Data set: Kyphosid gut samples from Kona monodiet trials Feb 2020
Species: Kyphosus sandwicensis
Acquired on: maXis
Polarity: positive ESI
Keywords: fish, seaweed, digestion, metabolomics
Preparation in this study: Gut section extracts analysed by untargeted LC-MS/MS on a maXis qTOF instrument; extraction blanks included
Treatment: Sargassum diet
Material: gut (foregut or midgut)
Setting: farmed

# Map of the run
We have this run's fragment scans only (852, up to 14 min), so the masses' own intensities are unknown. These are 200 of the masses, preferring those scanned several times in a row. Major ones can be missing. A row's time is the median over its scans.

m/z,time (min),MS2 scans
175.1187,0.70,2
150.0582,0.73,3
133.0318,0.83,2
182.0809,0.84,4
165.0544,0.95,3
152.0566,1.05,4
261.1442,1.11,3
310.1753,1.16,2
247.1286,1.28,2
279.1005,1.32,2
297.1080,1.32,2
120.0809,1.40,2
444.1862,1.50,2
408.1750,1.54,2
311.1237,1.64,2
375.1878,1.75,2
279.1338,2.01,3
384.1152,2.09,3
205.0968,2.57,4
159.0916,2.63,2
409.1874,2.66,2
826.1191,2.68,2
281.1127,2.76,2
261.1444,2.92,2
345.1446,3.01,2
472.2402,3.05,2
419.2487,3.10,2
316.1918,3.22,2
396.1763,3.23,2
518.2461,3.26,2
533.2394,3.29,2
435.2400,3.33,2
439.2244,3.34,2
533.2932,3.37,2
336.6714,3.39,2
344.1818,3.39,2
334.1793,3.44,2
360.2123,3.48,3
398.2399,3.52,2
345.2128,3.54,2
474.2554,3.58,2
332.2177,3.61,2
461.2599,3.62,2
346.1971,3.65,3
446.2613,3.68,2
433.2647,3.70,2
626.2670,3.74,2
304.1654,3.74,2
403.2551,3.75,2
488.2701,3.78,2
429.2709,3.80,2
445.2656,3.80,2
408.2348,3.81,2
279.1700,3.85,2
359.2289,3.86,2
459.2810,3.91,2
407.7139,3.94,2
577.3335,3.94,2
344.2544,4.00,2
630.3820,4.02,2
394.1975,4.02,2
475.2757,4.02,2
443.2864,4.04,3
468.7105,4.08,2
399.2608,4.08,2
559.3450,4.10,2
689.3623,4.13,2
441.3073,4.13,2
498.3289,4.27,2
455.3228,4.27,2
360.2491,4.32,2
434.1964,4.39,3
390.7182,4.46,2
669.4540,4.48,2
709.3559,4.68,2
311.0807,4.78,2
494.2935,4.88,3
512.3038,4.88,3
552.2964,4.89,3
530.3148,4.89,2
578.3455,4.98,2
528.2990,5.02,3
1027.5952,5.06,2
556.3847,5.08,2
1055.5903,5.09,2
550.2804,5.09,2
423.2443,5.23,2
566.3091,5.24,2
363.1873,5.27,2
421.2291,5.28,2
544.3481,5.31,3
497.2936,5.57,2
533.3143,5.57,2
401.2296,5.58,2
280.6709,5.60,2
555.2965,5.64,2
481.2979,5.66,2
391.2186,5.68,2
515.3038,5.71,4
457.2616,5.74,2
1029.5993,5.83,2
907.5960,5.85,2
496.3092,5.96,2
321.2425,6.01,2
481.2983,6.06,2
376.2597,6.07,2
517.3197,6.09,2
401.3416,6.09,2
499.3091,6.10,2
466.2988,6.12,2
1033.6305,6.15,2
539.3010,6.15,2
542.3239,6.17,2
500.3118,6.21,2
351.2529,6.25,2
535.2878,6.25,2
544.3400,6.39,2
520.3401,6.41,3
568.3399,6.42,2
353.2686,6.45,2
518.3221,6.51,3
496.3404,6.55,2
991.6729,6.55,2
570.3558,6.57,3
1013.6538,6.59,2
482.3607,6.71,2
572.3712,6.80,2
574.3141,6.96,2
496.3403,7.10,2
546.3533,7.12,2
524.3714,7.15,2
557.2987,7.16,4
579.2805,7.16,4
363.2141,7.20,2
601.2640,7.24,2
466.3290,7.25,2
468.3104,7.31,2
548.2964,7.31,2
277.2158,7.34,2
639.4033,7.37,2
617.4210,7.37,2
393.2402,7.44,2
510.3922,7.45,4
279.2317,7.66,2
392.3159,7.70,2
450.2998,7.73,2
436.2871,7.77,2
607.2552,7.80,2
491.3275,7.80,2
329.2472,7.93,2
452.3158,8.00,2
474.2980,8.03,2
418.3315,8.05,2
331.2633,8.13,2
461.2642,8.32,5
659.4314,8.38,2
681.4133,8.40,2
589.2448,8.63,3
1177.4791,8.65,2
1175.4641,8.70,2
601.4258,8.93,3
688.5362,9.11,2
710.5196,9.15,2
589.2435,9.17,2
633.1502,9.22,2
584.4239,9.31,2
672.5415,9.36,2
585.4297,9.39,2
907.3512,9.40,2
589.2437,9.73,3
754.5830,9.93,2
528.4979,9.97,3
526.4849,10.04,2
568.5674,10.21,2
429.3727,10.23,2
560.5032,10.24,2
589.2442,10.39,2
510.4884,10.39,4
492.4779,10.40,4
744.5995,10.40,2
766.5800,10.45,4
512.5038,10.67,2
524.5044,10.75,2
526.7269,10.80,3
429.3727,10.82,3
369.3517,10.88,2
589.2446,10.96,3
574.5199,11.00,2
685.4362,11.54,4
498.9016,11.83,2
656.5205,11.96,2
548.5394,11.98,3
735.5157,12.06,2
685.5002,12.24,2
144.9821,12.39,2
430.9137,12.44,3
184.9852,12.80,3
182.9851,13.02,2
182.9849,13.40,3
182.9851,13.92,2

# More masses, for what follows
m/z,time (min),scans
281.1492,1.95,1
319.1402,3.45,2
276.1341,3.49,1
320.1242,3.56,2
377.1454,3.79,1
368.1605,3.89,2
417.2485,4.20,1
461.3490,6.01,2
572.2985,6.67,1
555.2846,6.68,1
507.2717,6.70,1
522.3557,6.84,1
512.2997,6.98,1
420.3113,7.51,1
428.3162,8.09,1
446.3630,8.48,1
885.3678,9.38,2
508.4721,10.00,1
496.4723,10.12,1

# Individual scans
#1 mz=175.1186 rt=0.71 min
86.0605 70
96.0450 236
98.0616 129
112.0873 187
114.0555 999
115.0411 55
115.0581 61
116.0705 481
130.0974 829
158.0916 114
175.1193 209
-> [M+H]+ of C6H14N4O2; best candidate, uncertain: Arginine, NC(N)=NCCCC(N)C(=O)O. Likely class: Carboxylic acids and derivatives.
Assigned peaks:
  175.1193 = C6H15N4O2+ (precursor)
  158.0916 = C6H12N3O2+ (loss of NH3)
  130.0974 = C5H12N3O+ (loss of CH3NO)
  116.0705 = C5H10NO2+ (loss of CH5N3)
  114.0555 = C5H8NO2+ (loss of CH7N3)
  112.0873 = C5H10N3+ (loss of CH5NO2)
  96.0450 = C5H6NO+
  86.0605 = C4H8NO+ (loss of C2H7N3O)
Candidates for C6H14N4O2 [M+H]+, with the chance of each:
  Arginine, NC(N)=NCCCC(N)C(=O)O 0.62
  something else 0.38

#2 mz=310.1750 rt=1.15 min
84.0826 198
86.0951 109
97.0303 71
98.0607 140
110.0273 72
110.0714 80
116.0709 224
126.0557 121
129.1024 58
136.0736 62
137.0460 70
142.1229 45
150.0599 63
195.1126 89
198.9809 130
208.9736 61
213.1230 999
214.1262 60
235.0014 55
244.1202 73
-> Tentatively Pro-Pro-Pro, O=C(O)C1CCCN1C(=O)C1CCCN1C(=O)C1CCCN1 or a related isomer (C15H23N3O4, [M+H]+).
Assigned peaks:
  213.1230 = C10H17N2O3+ (loss of C5H7NO)
  195.1126 = C10H15N2O2+
  142.1229 = C8H16NO+
  129.1024 = C6H13N2O+
  126.0557 = C6H8NO2+
  116.0709 = C5H10NO2+
  110.0714 = C5H8N3+
  98.0607 = C5H8NO+

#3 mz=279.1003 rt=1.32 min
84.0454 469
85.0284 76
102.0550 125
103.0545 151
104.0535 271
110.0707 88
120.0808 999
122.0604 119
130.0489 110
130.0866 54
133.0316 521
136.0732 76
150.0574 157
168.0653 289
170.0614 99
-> [M+H]+ of C10H18N2O5S, probably gamma-Glutamylmethionine, CSCCC(NC(=O)CCC(N)C(=O)O)C(=O)O. Likely class: Carboxylic acids and derivatives.
Assigned peaks:
  168.0653 = C8H10NO3+
  150.0574 = C5H12NO2S+ (*NC(CCSC)C(=O)O)
  133.0316 = C5H9O2S+ (*C(CCSC)C(=O)O)
  130.0866 = C6H12NO2+
  122.0604 = C7H8NO+
  120.0808 = C8H10N+
  104.0535 = C4H10NS+
  103.0545 = C8H7+
  102.0550 = C4H8NO2+ (*CCC(N)C(=O)O)
  85.0284 = C4H5O2+
  84.0454 = C4H6NO+
Candidates for C10H18N2O5S [M+H]+, with the chance of each:
  gamma-Glutamylmethionine, CSCCC(NC(=O)CCC(N)C(=O)O)C(=O)O 0.76
  something else 0.24

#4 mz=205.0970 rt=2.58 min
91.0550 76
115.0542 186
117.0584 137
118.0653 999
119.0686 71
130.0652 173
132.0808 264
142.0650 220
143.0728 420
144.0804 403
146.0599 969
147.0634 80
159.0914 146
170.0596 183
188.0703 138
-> [M+H]+, C11H12N2O2, c1[nH]c2ccccc2c1CC(N)C(=O)O, Tryptophan [level 2].
Assigned peaks:
  188.0703 = C11H10NO2+ (loss of NH3)
  170.0596 = C11H8NO+ (loss of H2O + NH3)
  159.0914 = C10H11N2+ tryptophan immonium
  146.0599 = C9H8NO+ (loss of C2H5NO)
  144.0804 = C10H10N+ (loss of CH3NO2)
  143.0728 = C10H9N+•
  142.0650 = C10H8N+ (loss of CH5NO2)
  132.0808 = C9H10N+ (*Cc1c[nH]c2ccccc12)
  130.0652 = C9H8N+ indolylmethyl (quinolinium)
  118.0653 = C8H8N+ (*c1c[nH]c2ccccc12)
  115.0542 = C9H7+ (loss of C2H6N2O2)
  91.0550 = C7H7+

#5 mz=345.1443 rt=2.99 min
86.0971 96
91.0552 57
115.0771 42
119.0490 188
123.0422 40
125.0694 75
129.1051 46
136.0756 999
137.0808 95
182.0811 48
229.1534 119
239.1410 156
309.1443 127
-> C18H20N2O5, [M+H]+: Tyr-Tyr or an isomer (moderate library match). NC(Cc1ccc(O)cc1)C(=O)NC(Cc1ccc(O)cc1)C(=O)O.
Assigned peaks:
  182.0811 = C9H12NO3+
  136.0756 = C8H10NO+
  119.0490 = C8H7O+
  91.0552 = C7H7+
  86.0971 = C5H12N+

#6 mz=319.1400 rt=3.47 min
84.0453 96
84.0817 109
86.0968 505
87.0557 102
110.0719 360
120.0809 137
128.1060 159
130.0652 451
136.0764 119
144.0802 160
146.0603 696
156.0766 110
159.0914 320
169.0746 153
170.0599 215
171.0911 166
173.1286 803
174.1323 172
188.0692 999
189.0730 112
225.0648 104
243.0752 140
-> Tentatively Asn-Trp, NC(=O)CC(N)C(=O)NC(Cc1c[nH]c2ccccc12)C(=O)O or a related isomer (C15H18N4O4, [M+H]+). This scan alone may not settle the call.
Assigned peaks:
  188.0692 = C9H8N4O+•
  171.0911 = C11H11N2+
  170.0599 = C11H8NO+
  159.0914 = C10H11N2+
  156.0766 = C6H10N3O2+
  146.0603 = C9H8NO+
  144.0802 = C10H10N+
  136.0764 = C8H10NO+
  130.0652 = C9H8N+
  120.0809 = C8H10N+
  110.0719 = C5H8N3+
  87.0557 = C3H7N2O+
  86.0968 = C5H12N+
  84.0817 = C5H10N+
  84.0453 = C4H6NO+

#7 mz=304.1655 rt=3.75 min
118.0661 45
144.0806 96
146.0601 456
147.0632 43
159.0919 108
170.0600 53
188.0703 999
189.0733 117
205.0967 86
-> Tentatively Val-trp, CC(C)C(N)C(=O)NC(Cc1c[nH]c2ccccc12)C(=O)O or a related isomer (C16H21N3O3, [M+H]+).
Assigned peaks:
  205.0967 = C11H13N2O2+ (loss of C5H9NO)
  188.0703 = C11H10NO2+
  170.0600 = C11H8NO+
  159.0919 = C10H11N2+
  146.0601 = C9H8NO+
  144.0806 = C10H10N+
  118.0661 = C8H8N+

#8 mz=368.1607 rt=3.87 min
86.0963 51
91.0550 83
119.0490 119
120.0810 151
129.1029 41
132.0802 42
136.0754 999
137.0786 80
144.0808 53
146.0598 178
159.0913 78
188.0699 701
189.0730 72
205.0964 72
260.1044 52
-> [M+H]+ of C20H21N3O4; probably YW dipeptide, NC(Cc1ccc(O)cc1)C(=O)NC(Cc1c[nH]c2ccccc12)C(=O)O or a near isomer.
Assigned peaks:
  205.0964 = C11H13N2O2+
  188.0699 = C11H10NO2+
  159.0913 = C10H11N2+
  146.0598 = C9H8NO+
  144.0808 = C10H10N+
  136.0754 = C8H10NO+
  132.0802 = C9H10N+
  129.1029 = C6H13N2O+
  120.0810 = C8H10N+
  119.0490 = C8H7O+
  91.0550 = C7H7+
  86.0963 = C5H12N+

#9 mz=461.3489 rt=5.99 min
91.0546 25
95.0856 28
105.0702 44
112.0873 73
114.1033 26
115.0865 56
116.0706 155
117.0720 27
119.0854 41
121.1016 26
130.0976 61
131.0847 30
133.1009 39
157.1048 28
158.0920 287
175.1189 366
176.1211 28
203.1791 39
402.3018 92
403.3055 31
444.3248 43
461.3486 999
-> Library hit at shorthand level: FA 20:4 amide of arginine | C26H44N4O3 | [M+H]+.
Assigned peaks:
  461.3486 = C26H45N4O3+ (precursor)
  402.3018 = C25H40NO3+ (loss of CH5N3)
  203.1791 = C15H23+
  175.1189 = C6H15N4O2+
  158.0920 = C6H12N3O2+
  133.1009 = C10H13+
  131.0847 = C10H11+
  130.0976 = C5H12N3O+
  121.1016 = C9H13+
  119.0854 = C9H11+
  116.0706 = C5H10NO2+
  115.0865 = C5H11N2O+
  114.1033 = C5H12N3+
  112.0873 = C5H10N3+
  105.0702 = C8H9+
  95.0856 = C7H11+
  91.0546 = C7H7+

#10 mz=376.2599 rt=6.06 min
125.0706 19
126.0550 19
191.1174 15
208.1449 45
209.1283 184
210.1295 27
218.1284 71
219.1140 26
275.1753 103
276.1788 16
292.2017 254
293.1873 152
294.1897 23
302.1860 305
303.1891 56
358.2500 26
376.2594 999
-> [M+H]+ of C21H33N3O3, probably CC(C)(C)C(=O)Nc1cc(NC(=O)C(C)(C)C)cc(NC(=O)C(C)(C)C)c1. Likely class: Benzene and substituted derivatives.
Assigned peaks:
  376.2594 = C21H34N3O3+ (precursor)
  358.2500 = C21H32N3O2+ (loss of H2O)
  302.1860 = C17H24N3O2+ (loss of C4H10O)
  293.1873 = C16H25N2O3+ (loss of C5H9N)
  292.2017 = C16H26N3O2+ (*Nc1cc(NC(=O)C(C)(C)C)cc(NC(=O)C(C)(C)C)c1)
  275.1753 = C16H23N2O2+ (*c1cc(NC(=O)C(C)(C)C)cc(NC(=O)C(C)(C)C)c1)
  219.1140 = C12H15N2O2+
  218.1284 = C12H16N3O+
  209.1283 = C11H17N2O2+
  208.1449 = C11H18N3O+
  191.1174 = C11H15N2O+
  126.0550 = C6H8NO2+
  125.0706 = C6H9N2O+
Candidates for C21H33N3O3 [M+H]+, with the chance of each:
  CC(C)(C)C(=O)Nc1cc(NC(=O)C(C)(C)C)cc(NC(=O)C(C)(C)C)c1 0.71
  something else 0.29

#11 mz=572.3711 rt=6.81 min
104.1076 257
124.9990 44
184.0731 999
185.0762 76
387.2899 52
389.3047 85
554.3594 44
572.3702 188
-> LPC 22:4, C30H54NO7P, [M+H]+; lysophosphatidylcholine by its class-specific fragments.
Assigned peaks:
  572.3702 = C30H55NO7P+ (precursor)
  554.3594 = C30H53NO6P+ (loss of H2O)
  389.3047 = C25H41O3+
  387.2899 = C25H39O3+
  184.0731 = C5H15NO4P+
  124.9990 = C2H6O4P+
  104.1076 = C5H14NO+

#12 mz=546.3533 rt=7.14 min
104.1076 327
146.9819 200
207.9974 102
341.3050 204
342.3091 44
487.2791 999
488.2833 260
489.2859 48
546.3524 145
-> [M+Na]+ of LPC 18:0, C26H54NO7P; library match, given at the level the spectrum supports.
Assigned peaks:
  546.3524 = C26H54NNaO7P+ (precursor)
  487.2791 = C23H45NaO7P+ (loss of C3H9N)
  341.3050 = C21H41O3+
  146.9819 = C2H5NaO4P+
  104.1076 = C5H14NO+

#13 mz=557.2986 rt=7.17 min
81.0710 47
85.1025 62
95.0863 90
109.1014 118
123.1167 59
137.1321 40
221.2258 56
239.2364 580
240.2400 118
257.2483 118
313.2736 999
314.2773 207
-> Tentatively the lipid SQMG 16:0 (C25H48O11S, [M+H]+).
Assigned peaks:
  313.2736 = C19H37O3+
  257.2483 = C16H33O2+
  239.2364 = C16H31O+
  221.2258 = C16H29+
  137.1321 = C10H17+
  123.1167 = C9H15+
  109.1014 = C8H13+
  95.0863 = C7H11+

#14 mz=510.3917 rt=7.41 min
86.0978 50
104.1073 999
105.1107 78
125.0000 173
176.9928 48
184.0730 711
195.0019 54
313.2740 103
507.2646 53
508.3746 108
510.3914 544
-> Tentative: LPC O-18:0 (C26H56NO6P, [M+H]+).
Assigned peaks:
  510.3914 = C26H57NO6P+ (precursor)
  184.0730 = C5H15NO4P+
  125.0000 = C2H6O4P+
  104.1073 = C5H14NO+

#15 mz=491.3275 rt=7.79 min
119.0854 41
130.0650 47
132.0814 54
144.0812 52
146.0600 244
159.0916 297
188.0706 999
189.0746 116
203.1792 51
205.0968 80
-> Tentatively the lipid FA 20:4 amide of tryptophan (C31H42N2O3, [M+H]+).
Assigned peaks:
  205.0968 = C11H13N2O2+
  203.1792 = C15H23+
  188.0706 = C11H10NO2+
  159.0916 = C10H11N2+
  146.0600 = C9H8NO+
  144.0812 = C10H10N+
  132.0814 = C9H10N+
  130.0650 = C9H8N+
  119.0854 = C9H11+

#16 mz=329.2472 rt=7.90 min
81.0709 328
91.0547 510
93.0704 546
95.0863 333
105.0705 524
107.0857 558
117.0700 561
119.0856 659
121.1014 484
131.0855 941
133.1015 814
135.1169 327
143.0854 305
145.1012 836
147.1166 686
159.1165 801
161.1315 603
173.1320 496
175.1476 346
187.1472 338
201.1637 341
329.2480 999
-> [M+H]+ of FA 22:6, C22H32O2; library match, given at the level the spectrum supports.
Assigned peaks:
  329.2480 = C22H33O2+ (precursor)
  201.1637 = C15H21+
  175.1476 = C13H19+
  173.1320 = C13H17+
  159.1165 = C12H15+
  147.1166 = C11H15+
  145.1012 = C11H13+
  143.0854 = C11H11+
  135.1169 = C10H15+
  133.1015 = C10H13+
  131.0855 = C10H11+
  121.1014 = C9H13+
  119.0856 = C9H11+
  117.0700 = C9H9+
  107.0857 = C8H11+
  105.0705 = C8H9+
  95.0863 = C7H11+
  93.0704 = C7H9+
  91.0547 = C7H7+
  81.0709 = C6H9+

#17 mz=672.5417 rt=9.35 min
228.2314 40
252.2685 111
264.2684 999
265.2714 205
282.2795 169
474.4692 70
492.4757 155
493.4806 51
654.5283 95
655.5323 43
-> The fragments point to hexosylceramide: HexCer 18:1;O2/14:0, C38H73NO8, [M+H]+.
Assigned peaks:
  654.5283 = C38H72NO7+ (loss of H2O)
  474.4692 = C32H60NO+
  282.2795 = C18H36NO+
  264.2684 = C18H34N+
  252.2685 = C17H34N+
  228.2314 = C14H30NO+

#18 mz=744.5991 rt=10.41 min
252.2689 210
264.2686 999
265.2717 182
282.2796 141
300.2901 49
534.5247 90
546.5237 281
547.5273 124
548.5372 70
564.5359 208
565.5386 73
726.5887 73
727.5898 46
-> Tentatively the lipid HexCer 36:1;O3 (C42H81NO9, [M+H]+).
Assigned peaks:
  726.5887 = C42H80NO8+ (loss of H2O)
  564.5359 = C36H70NO3+
  546.5237 = C36H68NO2+
  534.5247 = C35H68NO2+
  300.2901 = C18H38NO2+
  282.2796 = C18H36NO+
  264.2686 = C18H34N+
  252.2689 = C17H34N+

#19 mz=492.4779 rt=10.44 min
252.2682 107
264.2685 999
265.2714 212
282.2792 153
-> ceramide; Cer 18:1;O2/14:0; C32H63NO3; [M+H-H2O]+.
Assigned peaks:
  282.2792 = C18H36NO+
  264.2685 = C18H34N+
  252.2682 = C17H34N+

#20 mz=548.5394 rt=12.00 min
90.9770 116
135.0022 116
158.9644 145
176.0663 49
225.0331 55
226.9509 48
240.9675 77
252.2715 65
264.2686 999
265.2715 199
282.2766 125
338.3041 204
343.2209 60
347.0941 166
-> [M+H-H2O]+ of Cer 18:1;O2/18:0, C36H71NO3 (rule-based lipid annotation).
Assigned peaks:
  264.2686 = C18H34N+

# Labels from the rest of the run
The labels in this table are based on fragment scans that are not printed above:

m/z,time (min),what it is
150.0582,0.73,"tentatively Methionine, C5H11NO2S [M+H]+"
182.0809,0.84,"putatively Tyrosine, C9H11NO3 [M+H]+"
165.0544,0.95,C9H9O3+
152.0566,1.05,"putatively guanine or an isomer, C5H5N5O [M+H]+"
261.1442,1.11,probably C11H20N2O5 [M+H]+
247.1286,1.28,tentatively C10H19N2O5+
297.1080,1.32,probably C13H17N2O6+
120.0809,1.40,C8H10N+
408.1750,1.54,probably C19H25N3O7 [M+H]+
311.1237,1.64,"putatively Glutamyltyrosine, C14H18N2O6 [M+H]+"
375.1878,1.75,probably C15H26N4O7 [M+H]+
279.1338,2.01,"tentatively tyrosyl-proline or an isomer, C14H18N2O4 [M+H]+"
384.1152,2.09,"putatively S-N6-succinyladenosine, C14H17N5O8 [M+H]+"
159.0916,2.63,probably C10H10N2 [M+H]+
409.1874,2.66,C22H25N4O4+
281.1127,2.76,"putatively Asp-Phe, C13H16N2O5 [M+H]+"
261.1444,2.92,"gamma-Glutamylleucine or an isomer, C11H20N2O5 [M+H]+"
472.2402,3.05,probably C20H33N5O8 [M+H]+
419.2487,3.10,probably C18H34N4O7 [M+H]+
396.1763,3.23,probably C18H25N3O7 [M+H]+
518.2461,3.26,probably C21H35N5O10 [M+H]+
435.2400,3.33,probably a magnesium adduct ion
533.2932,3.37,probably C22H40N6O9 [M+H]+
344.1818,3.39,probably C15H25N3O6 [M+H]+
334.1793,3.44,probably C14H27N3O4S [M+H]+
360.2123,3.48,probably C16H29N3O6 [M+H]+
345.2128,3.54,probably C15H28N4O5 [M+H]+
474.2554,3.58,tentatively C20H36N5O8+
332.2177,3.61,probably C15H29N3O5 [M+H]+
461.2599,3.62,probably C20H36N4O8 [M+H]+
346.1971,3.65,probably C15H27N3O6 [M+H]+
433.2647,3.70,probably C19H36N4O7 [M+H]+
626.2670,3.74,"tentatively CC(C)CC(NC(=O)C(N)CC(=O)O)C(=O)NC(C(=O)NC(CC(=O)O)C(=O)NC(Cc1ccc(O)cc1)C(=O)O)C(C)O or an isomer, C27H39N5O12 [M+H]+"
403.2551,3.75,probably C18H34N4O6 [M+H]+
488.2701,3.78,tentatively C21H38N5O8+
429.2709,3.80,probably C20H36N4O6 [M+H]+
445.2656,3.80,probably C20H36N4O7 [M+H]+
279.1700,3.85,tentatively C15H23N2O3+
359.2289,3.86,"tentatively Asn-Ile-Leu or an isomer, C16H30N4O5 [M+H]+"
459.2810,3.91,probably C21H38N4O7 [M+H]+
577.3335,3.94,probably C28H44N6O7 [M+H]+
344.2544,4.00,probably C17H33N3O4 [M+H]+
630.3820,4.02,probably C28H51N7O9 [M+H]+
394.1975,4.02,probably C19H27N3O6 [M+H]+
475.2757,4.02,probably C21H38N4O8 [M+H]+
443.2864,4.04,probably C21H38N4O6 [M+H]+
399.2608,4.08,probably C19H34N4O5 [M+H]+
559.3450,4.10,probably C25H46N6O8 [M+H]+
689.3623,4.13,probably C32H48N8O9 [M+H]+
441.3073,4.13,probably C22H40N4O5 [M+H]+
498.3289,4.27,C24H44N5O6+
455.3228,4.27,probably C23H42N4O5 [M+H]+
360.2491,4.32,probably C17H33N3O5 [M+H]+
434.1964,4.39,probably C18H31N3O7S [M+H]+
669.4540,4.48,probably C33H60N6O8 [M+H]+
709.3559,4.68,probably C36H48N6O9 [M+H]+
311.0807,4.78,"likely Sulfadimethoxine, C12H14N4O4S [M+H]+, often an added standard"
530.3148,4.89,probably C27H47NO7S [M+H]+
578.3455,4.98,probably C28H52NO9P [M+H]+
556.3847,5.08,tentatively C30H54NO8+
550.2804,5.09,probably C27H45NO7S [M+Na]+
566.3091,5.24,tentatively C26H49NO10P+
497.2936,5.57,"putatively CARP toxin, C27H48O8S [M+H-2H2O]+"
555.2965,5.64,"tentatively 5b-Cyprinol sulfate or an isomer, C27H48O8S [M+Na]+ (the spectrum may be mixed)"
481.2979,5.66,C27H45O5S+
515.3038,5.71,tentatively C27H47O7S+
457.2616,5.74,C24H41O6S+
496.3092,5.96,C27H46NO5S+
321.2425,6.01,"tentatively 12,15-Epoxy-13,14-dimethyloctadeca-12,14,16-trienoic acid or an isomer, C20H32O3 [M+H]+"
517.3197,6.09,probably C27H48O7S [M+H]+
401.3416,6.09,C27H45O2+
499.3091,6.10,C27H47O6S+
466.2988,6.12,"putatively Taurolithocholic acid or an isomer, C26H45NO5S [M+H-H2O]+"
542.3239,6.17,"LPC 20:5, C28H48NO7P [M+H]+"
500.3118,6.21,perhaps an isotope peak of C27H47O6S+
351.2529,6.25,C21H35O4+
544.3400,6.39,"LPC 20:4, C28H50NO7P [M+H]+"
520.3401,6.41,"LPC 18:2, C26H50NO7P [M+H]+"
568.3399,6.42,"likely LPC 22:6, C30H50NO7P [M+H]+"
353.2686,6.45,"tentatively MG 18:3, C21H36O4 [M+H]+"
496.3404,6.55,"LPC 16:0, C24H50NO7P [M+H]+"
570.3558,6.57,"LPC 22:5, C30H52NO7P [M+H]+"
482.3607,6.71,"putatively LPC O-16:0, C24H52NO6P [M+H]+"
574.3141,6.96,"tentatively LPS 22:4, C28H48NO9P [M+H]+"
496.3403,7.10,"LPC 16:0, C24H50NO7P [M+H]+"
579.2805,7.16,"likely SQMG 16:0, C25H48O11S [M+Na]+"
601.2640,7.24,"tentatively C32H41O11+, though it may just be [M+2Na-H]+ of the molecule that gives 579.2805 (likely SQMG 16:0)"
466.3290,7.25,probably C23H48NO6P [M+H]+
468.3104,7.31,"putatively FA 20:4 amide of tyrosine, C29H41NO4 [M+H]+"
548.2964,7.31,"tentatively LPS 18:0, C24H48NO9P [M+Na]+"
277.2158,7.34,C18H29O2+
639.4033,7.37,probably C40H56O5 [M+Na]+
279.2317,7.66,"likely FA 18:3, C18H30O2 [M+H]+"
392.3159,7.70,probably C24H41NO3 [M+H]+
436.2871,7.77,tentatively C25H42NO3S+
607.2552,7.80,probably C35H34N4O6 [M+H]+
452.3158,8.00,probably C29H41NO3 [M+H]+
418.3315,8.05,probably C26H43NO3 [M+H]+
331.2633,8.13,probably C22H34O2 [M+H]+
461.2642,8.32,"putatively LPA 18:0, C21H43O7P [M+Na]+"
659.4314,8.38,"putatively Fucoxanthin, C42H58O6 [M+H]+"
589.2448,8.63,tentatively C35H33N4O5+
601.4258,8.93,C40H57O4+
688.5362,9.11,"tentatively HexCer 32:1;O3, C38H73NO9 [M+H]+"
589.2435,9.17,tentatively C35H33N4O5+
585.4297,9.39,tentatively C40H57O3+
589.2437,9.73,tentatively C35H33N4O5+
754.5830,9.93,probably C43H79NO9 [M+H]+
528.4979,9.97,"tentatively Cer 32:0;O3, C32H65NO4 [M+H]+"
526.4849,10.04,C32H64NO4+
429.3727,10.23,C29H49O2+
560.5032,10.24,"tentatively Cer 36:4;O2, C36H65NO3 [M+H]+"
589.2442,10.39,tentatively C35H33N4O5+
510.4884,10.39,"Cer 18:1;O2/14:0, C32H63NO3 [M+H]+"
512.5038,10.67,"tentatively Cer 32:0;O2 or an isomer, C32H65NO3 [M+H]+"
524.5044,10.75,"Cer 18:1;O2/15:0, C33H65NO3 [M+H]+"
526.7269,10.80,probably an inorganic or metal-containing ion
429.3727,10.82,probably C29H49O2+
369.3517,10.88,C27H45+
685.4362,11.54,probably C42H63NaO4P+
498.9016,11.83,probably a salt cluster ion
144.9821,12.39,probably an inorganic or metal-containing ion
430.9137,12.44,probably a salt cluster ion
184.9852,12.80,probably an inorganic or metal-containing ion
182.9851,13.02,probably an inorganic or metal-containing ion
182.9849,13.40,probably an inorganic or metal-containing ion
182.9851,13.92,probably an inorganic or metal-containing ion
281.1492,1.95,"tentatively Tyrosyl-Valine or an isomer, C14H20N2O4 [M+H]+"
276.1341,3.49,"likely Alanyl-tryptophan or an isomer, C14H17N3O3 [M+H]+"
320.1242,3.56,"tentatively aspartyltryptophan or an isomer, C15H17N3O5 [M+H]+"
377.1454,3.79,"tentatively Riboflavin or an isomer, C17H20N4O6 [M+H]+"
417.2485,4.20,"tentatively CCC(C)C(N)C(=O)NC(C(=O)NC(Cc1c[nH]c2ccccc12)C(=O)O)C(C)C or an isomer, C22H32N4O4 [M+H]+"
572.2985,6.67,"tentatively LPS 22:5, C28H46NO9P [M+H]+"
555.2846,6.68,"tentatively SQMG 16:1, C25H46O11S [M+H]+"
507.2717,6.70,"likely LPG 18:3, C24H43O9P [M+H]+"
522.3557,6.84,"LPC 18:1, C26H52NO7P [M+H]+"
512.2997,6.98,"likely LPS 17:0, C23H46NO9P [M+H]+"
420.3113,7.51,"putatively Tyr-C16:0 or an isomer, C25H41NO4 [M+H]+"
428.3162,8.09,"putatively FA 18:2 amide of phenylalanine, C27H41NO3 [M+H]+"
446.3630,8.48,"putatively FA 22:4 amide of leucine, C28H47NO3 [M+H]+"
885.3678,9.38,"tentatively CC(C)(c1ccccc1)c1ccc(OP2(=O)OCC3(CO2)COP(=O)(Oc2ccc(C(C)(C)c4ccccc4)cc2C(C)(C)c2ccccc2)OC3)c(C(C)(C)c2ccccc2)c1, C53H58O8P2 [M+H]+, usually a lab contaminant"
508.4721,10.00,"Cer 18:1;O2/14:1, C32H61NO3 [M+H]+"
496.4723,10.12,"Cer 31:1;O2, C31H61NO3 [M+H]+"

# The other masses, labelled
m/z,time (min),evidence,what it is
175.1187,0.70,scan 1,"tentatively Arginine, C6H14N4O2 [M+H]+"
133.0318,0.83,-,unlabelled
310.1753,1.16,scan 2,"tentatively Pro-Pro-Pro or an isomer, C15H23N3O4 [M+H]+"
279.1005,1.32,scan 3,"likely gamma-Glutamylmethionine, C10H18N2O5S [M+H]+"
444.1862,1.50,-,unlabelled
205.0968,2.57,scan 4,"putatively Tryptophan, C11H12N2O2 [M+H]+"
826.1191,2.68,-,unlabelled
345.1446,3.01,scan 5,"tentatively Tyr-Tyr or an isomer, C18H20N2O5 [M+H]+"
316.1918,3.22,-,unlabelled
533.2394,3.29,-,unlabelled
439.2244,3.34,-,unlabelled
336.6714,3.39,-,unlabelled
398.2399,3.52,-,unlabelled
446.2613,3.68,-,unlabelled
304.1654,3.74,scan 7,"tentatively Val-trp or an isomer, C16H21N3O3 [M+H]+"
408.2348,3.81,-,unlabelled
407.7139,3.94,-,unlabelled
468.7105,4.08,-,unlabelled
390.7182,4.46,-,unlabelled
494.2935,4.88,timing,probably [M+H-2H2O]+ of the molecule that gives 530.3148 (C27H47NO7S)
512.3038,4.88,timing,probably [M+H-H2O]+ of the molecule that gives 530.3148 (C27H47NO7S)
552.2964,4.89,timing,probably [M+Na]+ of the molecule that gives 530.3148 (C27H47NO7S)
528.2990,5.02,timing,probably [M+H]+ of the molecule that gives 550.2804 (C27H45NO7S)
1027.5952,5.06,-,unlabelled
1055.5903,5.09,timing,probably [2M+H]+ of the molecule that gives 550.2804 (C27H45NO7S)
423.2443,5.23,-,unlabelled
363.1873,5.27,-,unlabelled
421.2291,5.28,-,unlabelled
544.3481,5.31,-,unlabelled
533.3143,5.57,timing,probably [M+H]+ of the molecule that gives 497.2936 (putatively CARP toxin)
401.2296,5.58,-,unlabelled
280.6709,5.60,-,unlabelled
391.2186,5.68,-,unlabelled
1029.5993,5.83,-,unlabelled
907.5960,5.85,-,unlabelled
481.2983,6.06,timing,probably [M+H-2H2O]+ of the molecule that gives 517.3197 (C27H48O7S)
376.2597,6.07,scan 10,"likely CC(C)(C)C(=O)Nc1cc(NC(=O)C(C)(C)C)cc(NC(=O)C(C)(C)C)c1, C21H33N3O3 [M+H]+, usually a lab contaminant"
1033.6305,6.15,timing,probably [2M+H]+ of the molecule that gives 517.3197 (C27H48O7S)
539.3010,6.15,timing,probably [M+Na]+ of the molecule that gives 517.3197 (C27H48O7S)
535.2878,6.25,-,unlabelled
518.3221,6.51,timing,probably [M+Na]+ of the molecule that gives 496.3404 (LPC 16:0)
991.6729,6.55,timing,probably [2M+H]+ of the molecule that gives 496.3404 (LPC 16:0)
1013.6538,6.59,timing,probably [2M+Na]+ of the molecule that gives 496.3404 (LPC 16:0)
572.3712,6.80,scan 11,"LPC 22:4, C30H54NO7P [M+H]+"
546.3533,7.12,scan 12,"putatively LPC 18:0, C26H54NO7P [M+Na]+"
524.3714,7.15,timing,probably [M+H]+ of the molecule that gives 546.3533 (putatively LPC 18:0)
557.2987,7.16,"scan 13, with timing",probably [M+H]+ of the molecule that gives 579.2805 (likely SQMG 16:0)
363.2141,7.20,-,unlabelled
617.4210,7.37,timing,probably [M+H]+ of the molecule that gives 639.4033 (C40H56O5)
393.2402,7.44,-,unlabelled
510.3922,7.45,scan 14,"tentatively LPC O-18:0 or an isomer, C26H56NO6P [M+H]+"
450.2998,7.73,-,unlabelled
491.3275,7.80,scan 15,"tentatively FA 20:4 amide of tryptophan, C31H42N2O3 [M+H]+"
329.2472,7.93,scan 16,"putatively FA 22:6, C22H32O2 [M+H]+"
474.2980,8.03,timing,probably [M+Na]+ of the molecule that gives 452.3158 (C29H41NO3)
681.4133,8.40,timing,probably [M+Na]+ of the molecule that gives 659.4314 (putatively Fucoxanthin)
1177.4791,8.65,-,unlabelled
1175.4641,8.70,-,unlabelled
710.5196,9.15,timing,probably [M+Na]+ of the molecule that gives 688.5362 (tentatively HexCer 32:1;O3)
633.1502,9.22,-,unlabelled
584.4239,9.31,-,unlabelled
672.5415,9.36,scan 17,"HexCer 18:1;O2/14:0, C38H73NO8 [M+H]+"
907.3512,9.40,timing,"probably [M+Na]+ of the molecule that gives 885.3678 (C53H58O8P2), usually a lab contaminant"
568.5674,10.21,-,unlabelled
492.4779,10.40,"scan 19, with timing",probably [M+H-H2O]+ of the molecule that gives 510.4884 (Cer 18:1;O2/14:0)
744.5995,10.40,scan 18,"tentatively HexCer 36:1;O3, C42H81NO9 [M+H]+"
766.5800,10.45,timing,probably [M+Na]+ of the molecule that gives 744.5995 (tentatively HexCer 36:1;O3)
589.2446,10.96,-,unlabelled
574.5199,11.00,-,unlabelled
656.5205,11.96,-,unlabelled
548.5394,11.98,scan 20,"Cer 18:1;O2/18:0, C36H71NO3 [M+H-H2O]+"
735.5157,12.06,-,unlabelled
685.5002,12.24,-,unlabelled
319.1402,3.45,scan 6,"tentatively Asn-Trp or an isomer, C15H18N4O4 [M+H]+"
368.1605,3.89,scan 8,"likely YW dipeptide or an isomer, C20H21N3O4 [M+H]+"
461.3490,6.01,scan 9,"putatively FA 20:4 amide of arginine, C26H44N4O3 [M+H]+"

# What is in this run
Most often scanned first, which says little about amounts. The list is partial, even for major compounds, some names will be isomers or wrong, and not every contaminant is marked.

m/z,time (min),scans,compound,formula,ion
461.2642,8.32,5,putatively LPA 18:0,C21H43O7P,[M+Na]+
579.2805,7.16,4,likely SQMG 16:0,C25H48O11S,[M+Na]+
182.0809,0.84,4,putatively Tyrosine,C9H11NO3,[M+H]+
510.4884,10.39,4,Cer 18:1;O2/14:0,C32H63NO3,[M+H]+
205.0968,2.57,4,putatively Tryptophan,C11H12N2O2,[M+H]+
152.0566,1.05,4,putatively guanine or an isomer,C5H5N5O,[M+H]+
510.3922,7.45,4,tentatively LPC O-18:0 or an isomer,C26H56NO6P,[M+H]+
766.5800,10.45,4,tentatively HexCer 36:1;O3,C42H81NO9,probably [M+Na]+
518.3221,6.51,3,LPC 16:0,C24H50NO7P,probably [M+Na]+
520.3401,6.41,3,LPC 18:2,C26H50NO7P,[M+H]+
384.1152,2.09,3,putatively S-N6-succinyladenosine,C14H17N5O8,[M+H]+
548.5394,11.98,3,Cer 18:1;O2/18:0,C36H71NO3,[M+H-H2O]+
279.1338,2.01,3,tentatively tyrosyl-proline or an isomer,C14H18N2O4,[M+H]+
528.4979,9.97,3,tentatively Cer 32:0;O3,C32H65NO4,[M+H]+
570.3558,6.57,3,LPC 22:5,C30H52NO7P,[M+H]+
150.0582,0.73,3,tentatively Methionine,C5H11NO2S,[M+H]+
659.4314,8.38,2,putatively Fucoxanthin,C42H58O6,[M+H]+
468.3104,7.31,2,putatively FA 20:4 amide of tyrosine,C29H41NO4,[M+H]+
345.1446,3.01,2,tentatively Tyr-Tyr or an isomer,C18H20N2O5,[M+H]+
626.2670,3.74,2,tentatively CC(C)CC(NC(=O)C(N)CC(=O)O)C(=O)NC(C(=O)NC(CC(=O)O)C(=O)NC(Cc1ccc(O)cc1)C(=O)O)C(C)O or an isomer,C27H39N5O12,[M+H]+
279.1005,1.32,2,likely gamma-Glutamylmethionine,C10H18N2O5S,[M+H]+
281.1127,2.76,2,putatively Asp-Phe,C13H16N2O5,[M+H]+
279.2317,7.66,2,likely FA 18:3,C18H30O2,[M+H]+
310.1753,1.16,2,tentatively Pro-Pro-Pro or an isomer,C15H23N3O4,[M+H]+
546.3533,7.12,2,putatively LPC 18:0,C26H54NO7P,[M+Na]+
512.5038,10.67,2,tentatively Cer 32:0;O2 or an isomer,C32H65NO3,[M+H]+
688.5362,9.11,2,tentatively HexCer 32:1;O3,C38H73NO9,[M+H]+
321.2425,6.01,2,"tentatively 12,15-Epoxy-13,14-dimethyloctadeca-12,14,16-trienoic acid or an isomer",C20H32O3,[M+H]+
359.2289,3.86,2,tentatively Asn-Ile-Leu or an isomer,C16H30N4O5,[M+H]+
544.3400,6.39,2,LPC 20:4,C28H50NO7P,[M+H]+
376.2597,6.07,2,"likely CC(C)(C)C(=O)Nc1cc(NC(=O)C(C)(C)C)cc(NC(=O)C(C)(C)C)c1, usually a lab contaminant",C21H33N3O3,[M+H]+
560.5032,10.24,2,tentatively Cer 36:4;O2,C36H65NO3,[M+H]+
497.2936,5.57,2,putatively CARP toxin,C27H48O8S,[M+H-2H2O]+
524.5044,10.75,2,Cer 18:1;O2/15:0,C33H65NO3,[M+H]+
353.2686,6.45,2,tentatively MG 18:3,C21H36O4,[M+H]+
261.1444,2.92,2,gamma-Glutamylleucine or an isomer,C11H20N2O5,[M+H]+
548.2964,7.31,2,tentatively LPS 18:0,C24H48NO9P,[M+Na]+
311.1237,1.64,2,putatively Glutamyltyrosine,C14H18N2O6,[M+H]+
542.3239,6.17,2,LPC 20:5,C28H48NO7P,[M+H]+
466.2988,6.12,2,putatively Taurolithocholic acid or an isomer,C26H45NO5S,[M+H-H2O]+
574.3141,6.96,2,tentatively LPS 22:4,C28H48NO9P,[M+H]+
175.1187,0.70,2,tentatively Arginine,C6H14N4O2,[M+H]+
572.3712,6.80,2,LPC 22:4,C30H54NO7P,[M+H]+
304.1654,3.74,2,tentatively Val-trp or an isomer,C16H21N3O3,[M+H]+
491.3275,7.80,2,tentatively FA 20:4 amide of tryptophan,C31H42N2O3,[M+H]+
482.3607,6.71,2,putatively LPC O-16:0,C24H52NO6P,[M+H]+
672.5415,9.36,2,HexCer 18:1;O2/14:0,C38H73NO8,[M+H]+
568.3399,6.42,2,likely LPC 22:6,C30H50NO7P,[M+H]+
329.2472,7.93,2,putatively FA 22:6,C22H32O2,[M+H]+
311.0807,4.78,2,"likely Sulfadimethoxine, often an added standard",C12H14N4O4S,[M+H]+
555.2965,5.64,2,tentatively 5b-Cyprinol sulfate or an isomer (the spectrum may be mixed),C27H48O8S,[M+Na]+
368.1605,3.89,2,likely YW dipeptide or an isomer,C20H21N3O4,[M+H]+
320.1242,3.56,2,tentatively aspartyltryptophan or an isomer,C15H17N3O5,[M+H]+
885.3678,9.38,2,"tentatively CC(C)(c1ccccc1)c1ccc(OP2(=O)OCC3(CO2)COP(=O)(Oc2ccc(C(C)(C)c4ccccc4)cc2C(C)(C)c2ccccc2)OC3)c(C(C)(C)c2ccccc2)c1, usually a lab contaminant",C53H58O8P2,[M+H]+
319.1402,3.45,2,tentatively Asn-Trp or an isomer,C15H18N4O4,[M+H]+
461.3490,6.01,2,putatively FA 20:4 amide of arginine,C26H44N4O3,[M+H]+
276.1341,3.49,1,likely Alanyl-tryptophan or an isomer,C14H17N3O3,[M+H]+
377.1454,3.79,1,tentatively Riboflavin or an isomer,C17H20N4O6,[M+H]+
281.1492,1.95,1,tentatively Tyrosyl-Valine or an isomer,C14H20N2O4,[M+H]+
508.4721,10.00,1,Cer 18:1;O2/14:1,C32H61NO3,[M+H]+
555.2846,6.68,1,tentatively SQMG 16:1,C25H46O11S,[M+H]+
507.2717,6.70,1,likely LPG 18:3,C24H43O9P,[M+H]+
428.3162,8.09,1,putatively FA 18:2 amide of phenylalanine,C27H41NO3,[M+H]+
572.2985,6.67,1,tentatively LPS 22:5,C28H46NO9P,[M+H]+
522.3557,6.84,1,LPC 18:1,C26H52NO7P,[M+H]+
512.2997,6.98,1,likely LPS 17:0,C23H46NO9P,[M+H]+
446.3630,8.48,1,putatively FA 22:4 amide of leucine,C28H47NO3,[M+H]+
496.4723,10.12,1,Cer 31:1;O2,C31H61NO3,[M+H]+
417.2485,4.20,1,tentatively CCC(C)C(N)C(=O)NC(C(=O)NC(Cc1c[nH]c2ccccc12)C(=O)O)C(C)C or an isomer,C22H32N4O4,[M+H]+
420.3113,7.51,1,putatively Tyr-C16:0 or an isomer,C25H41NO4,[M+H]+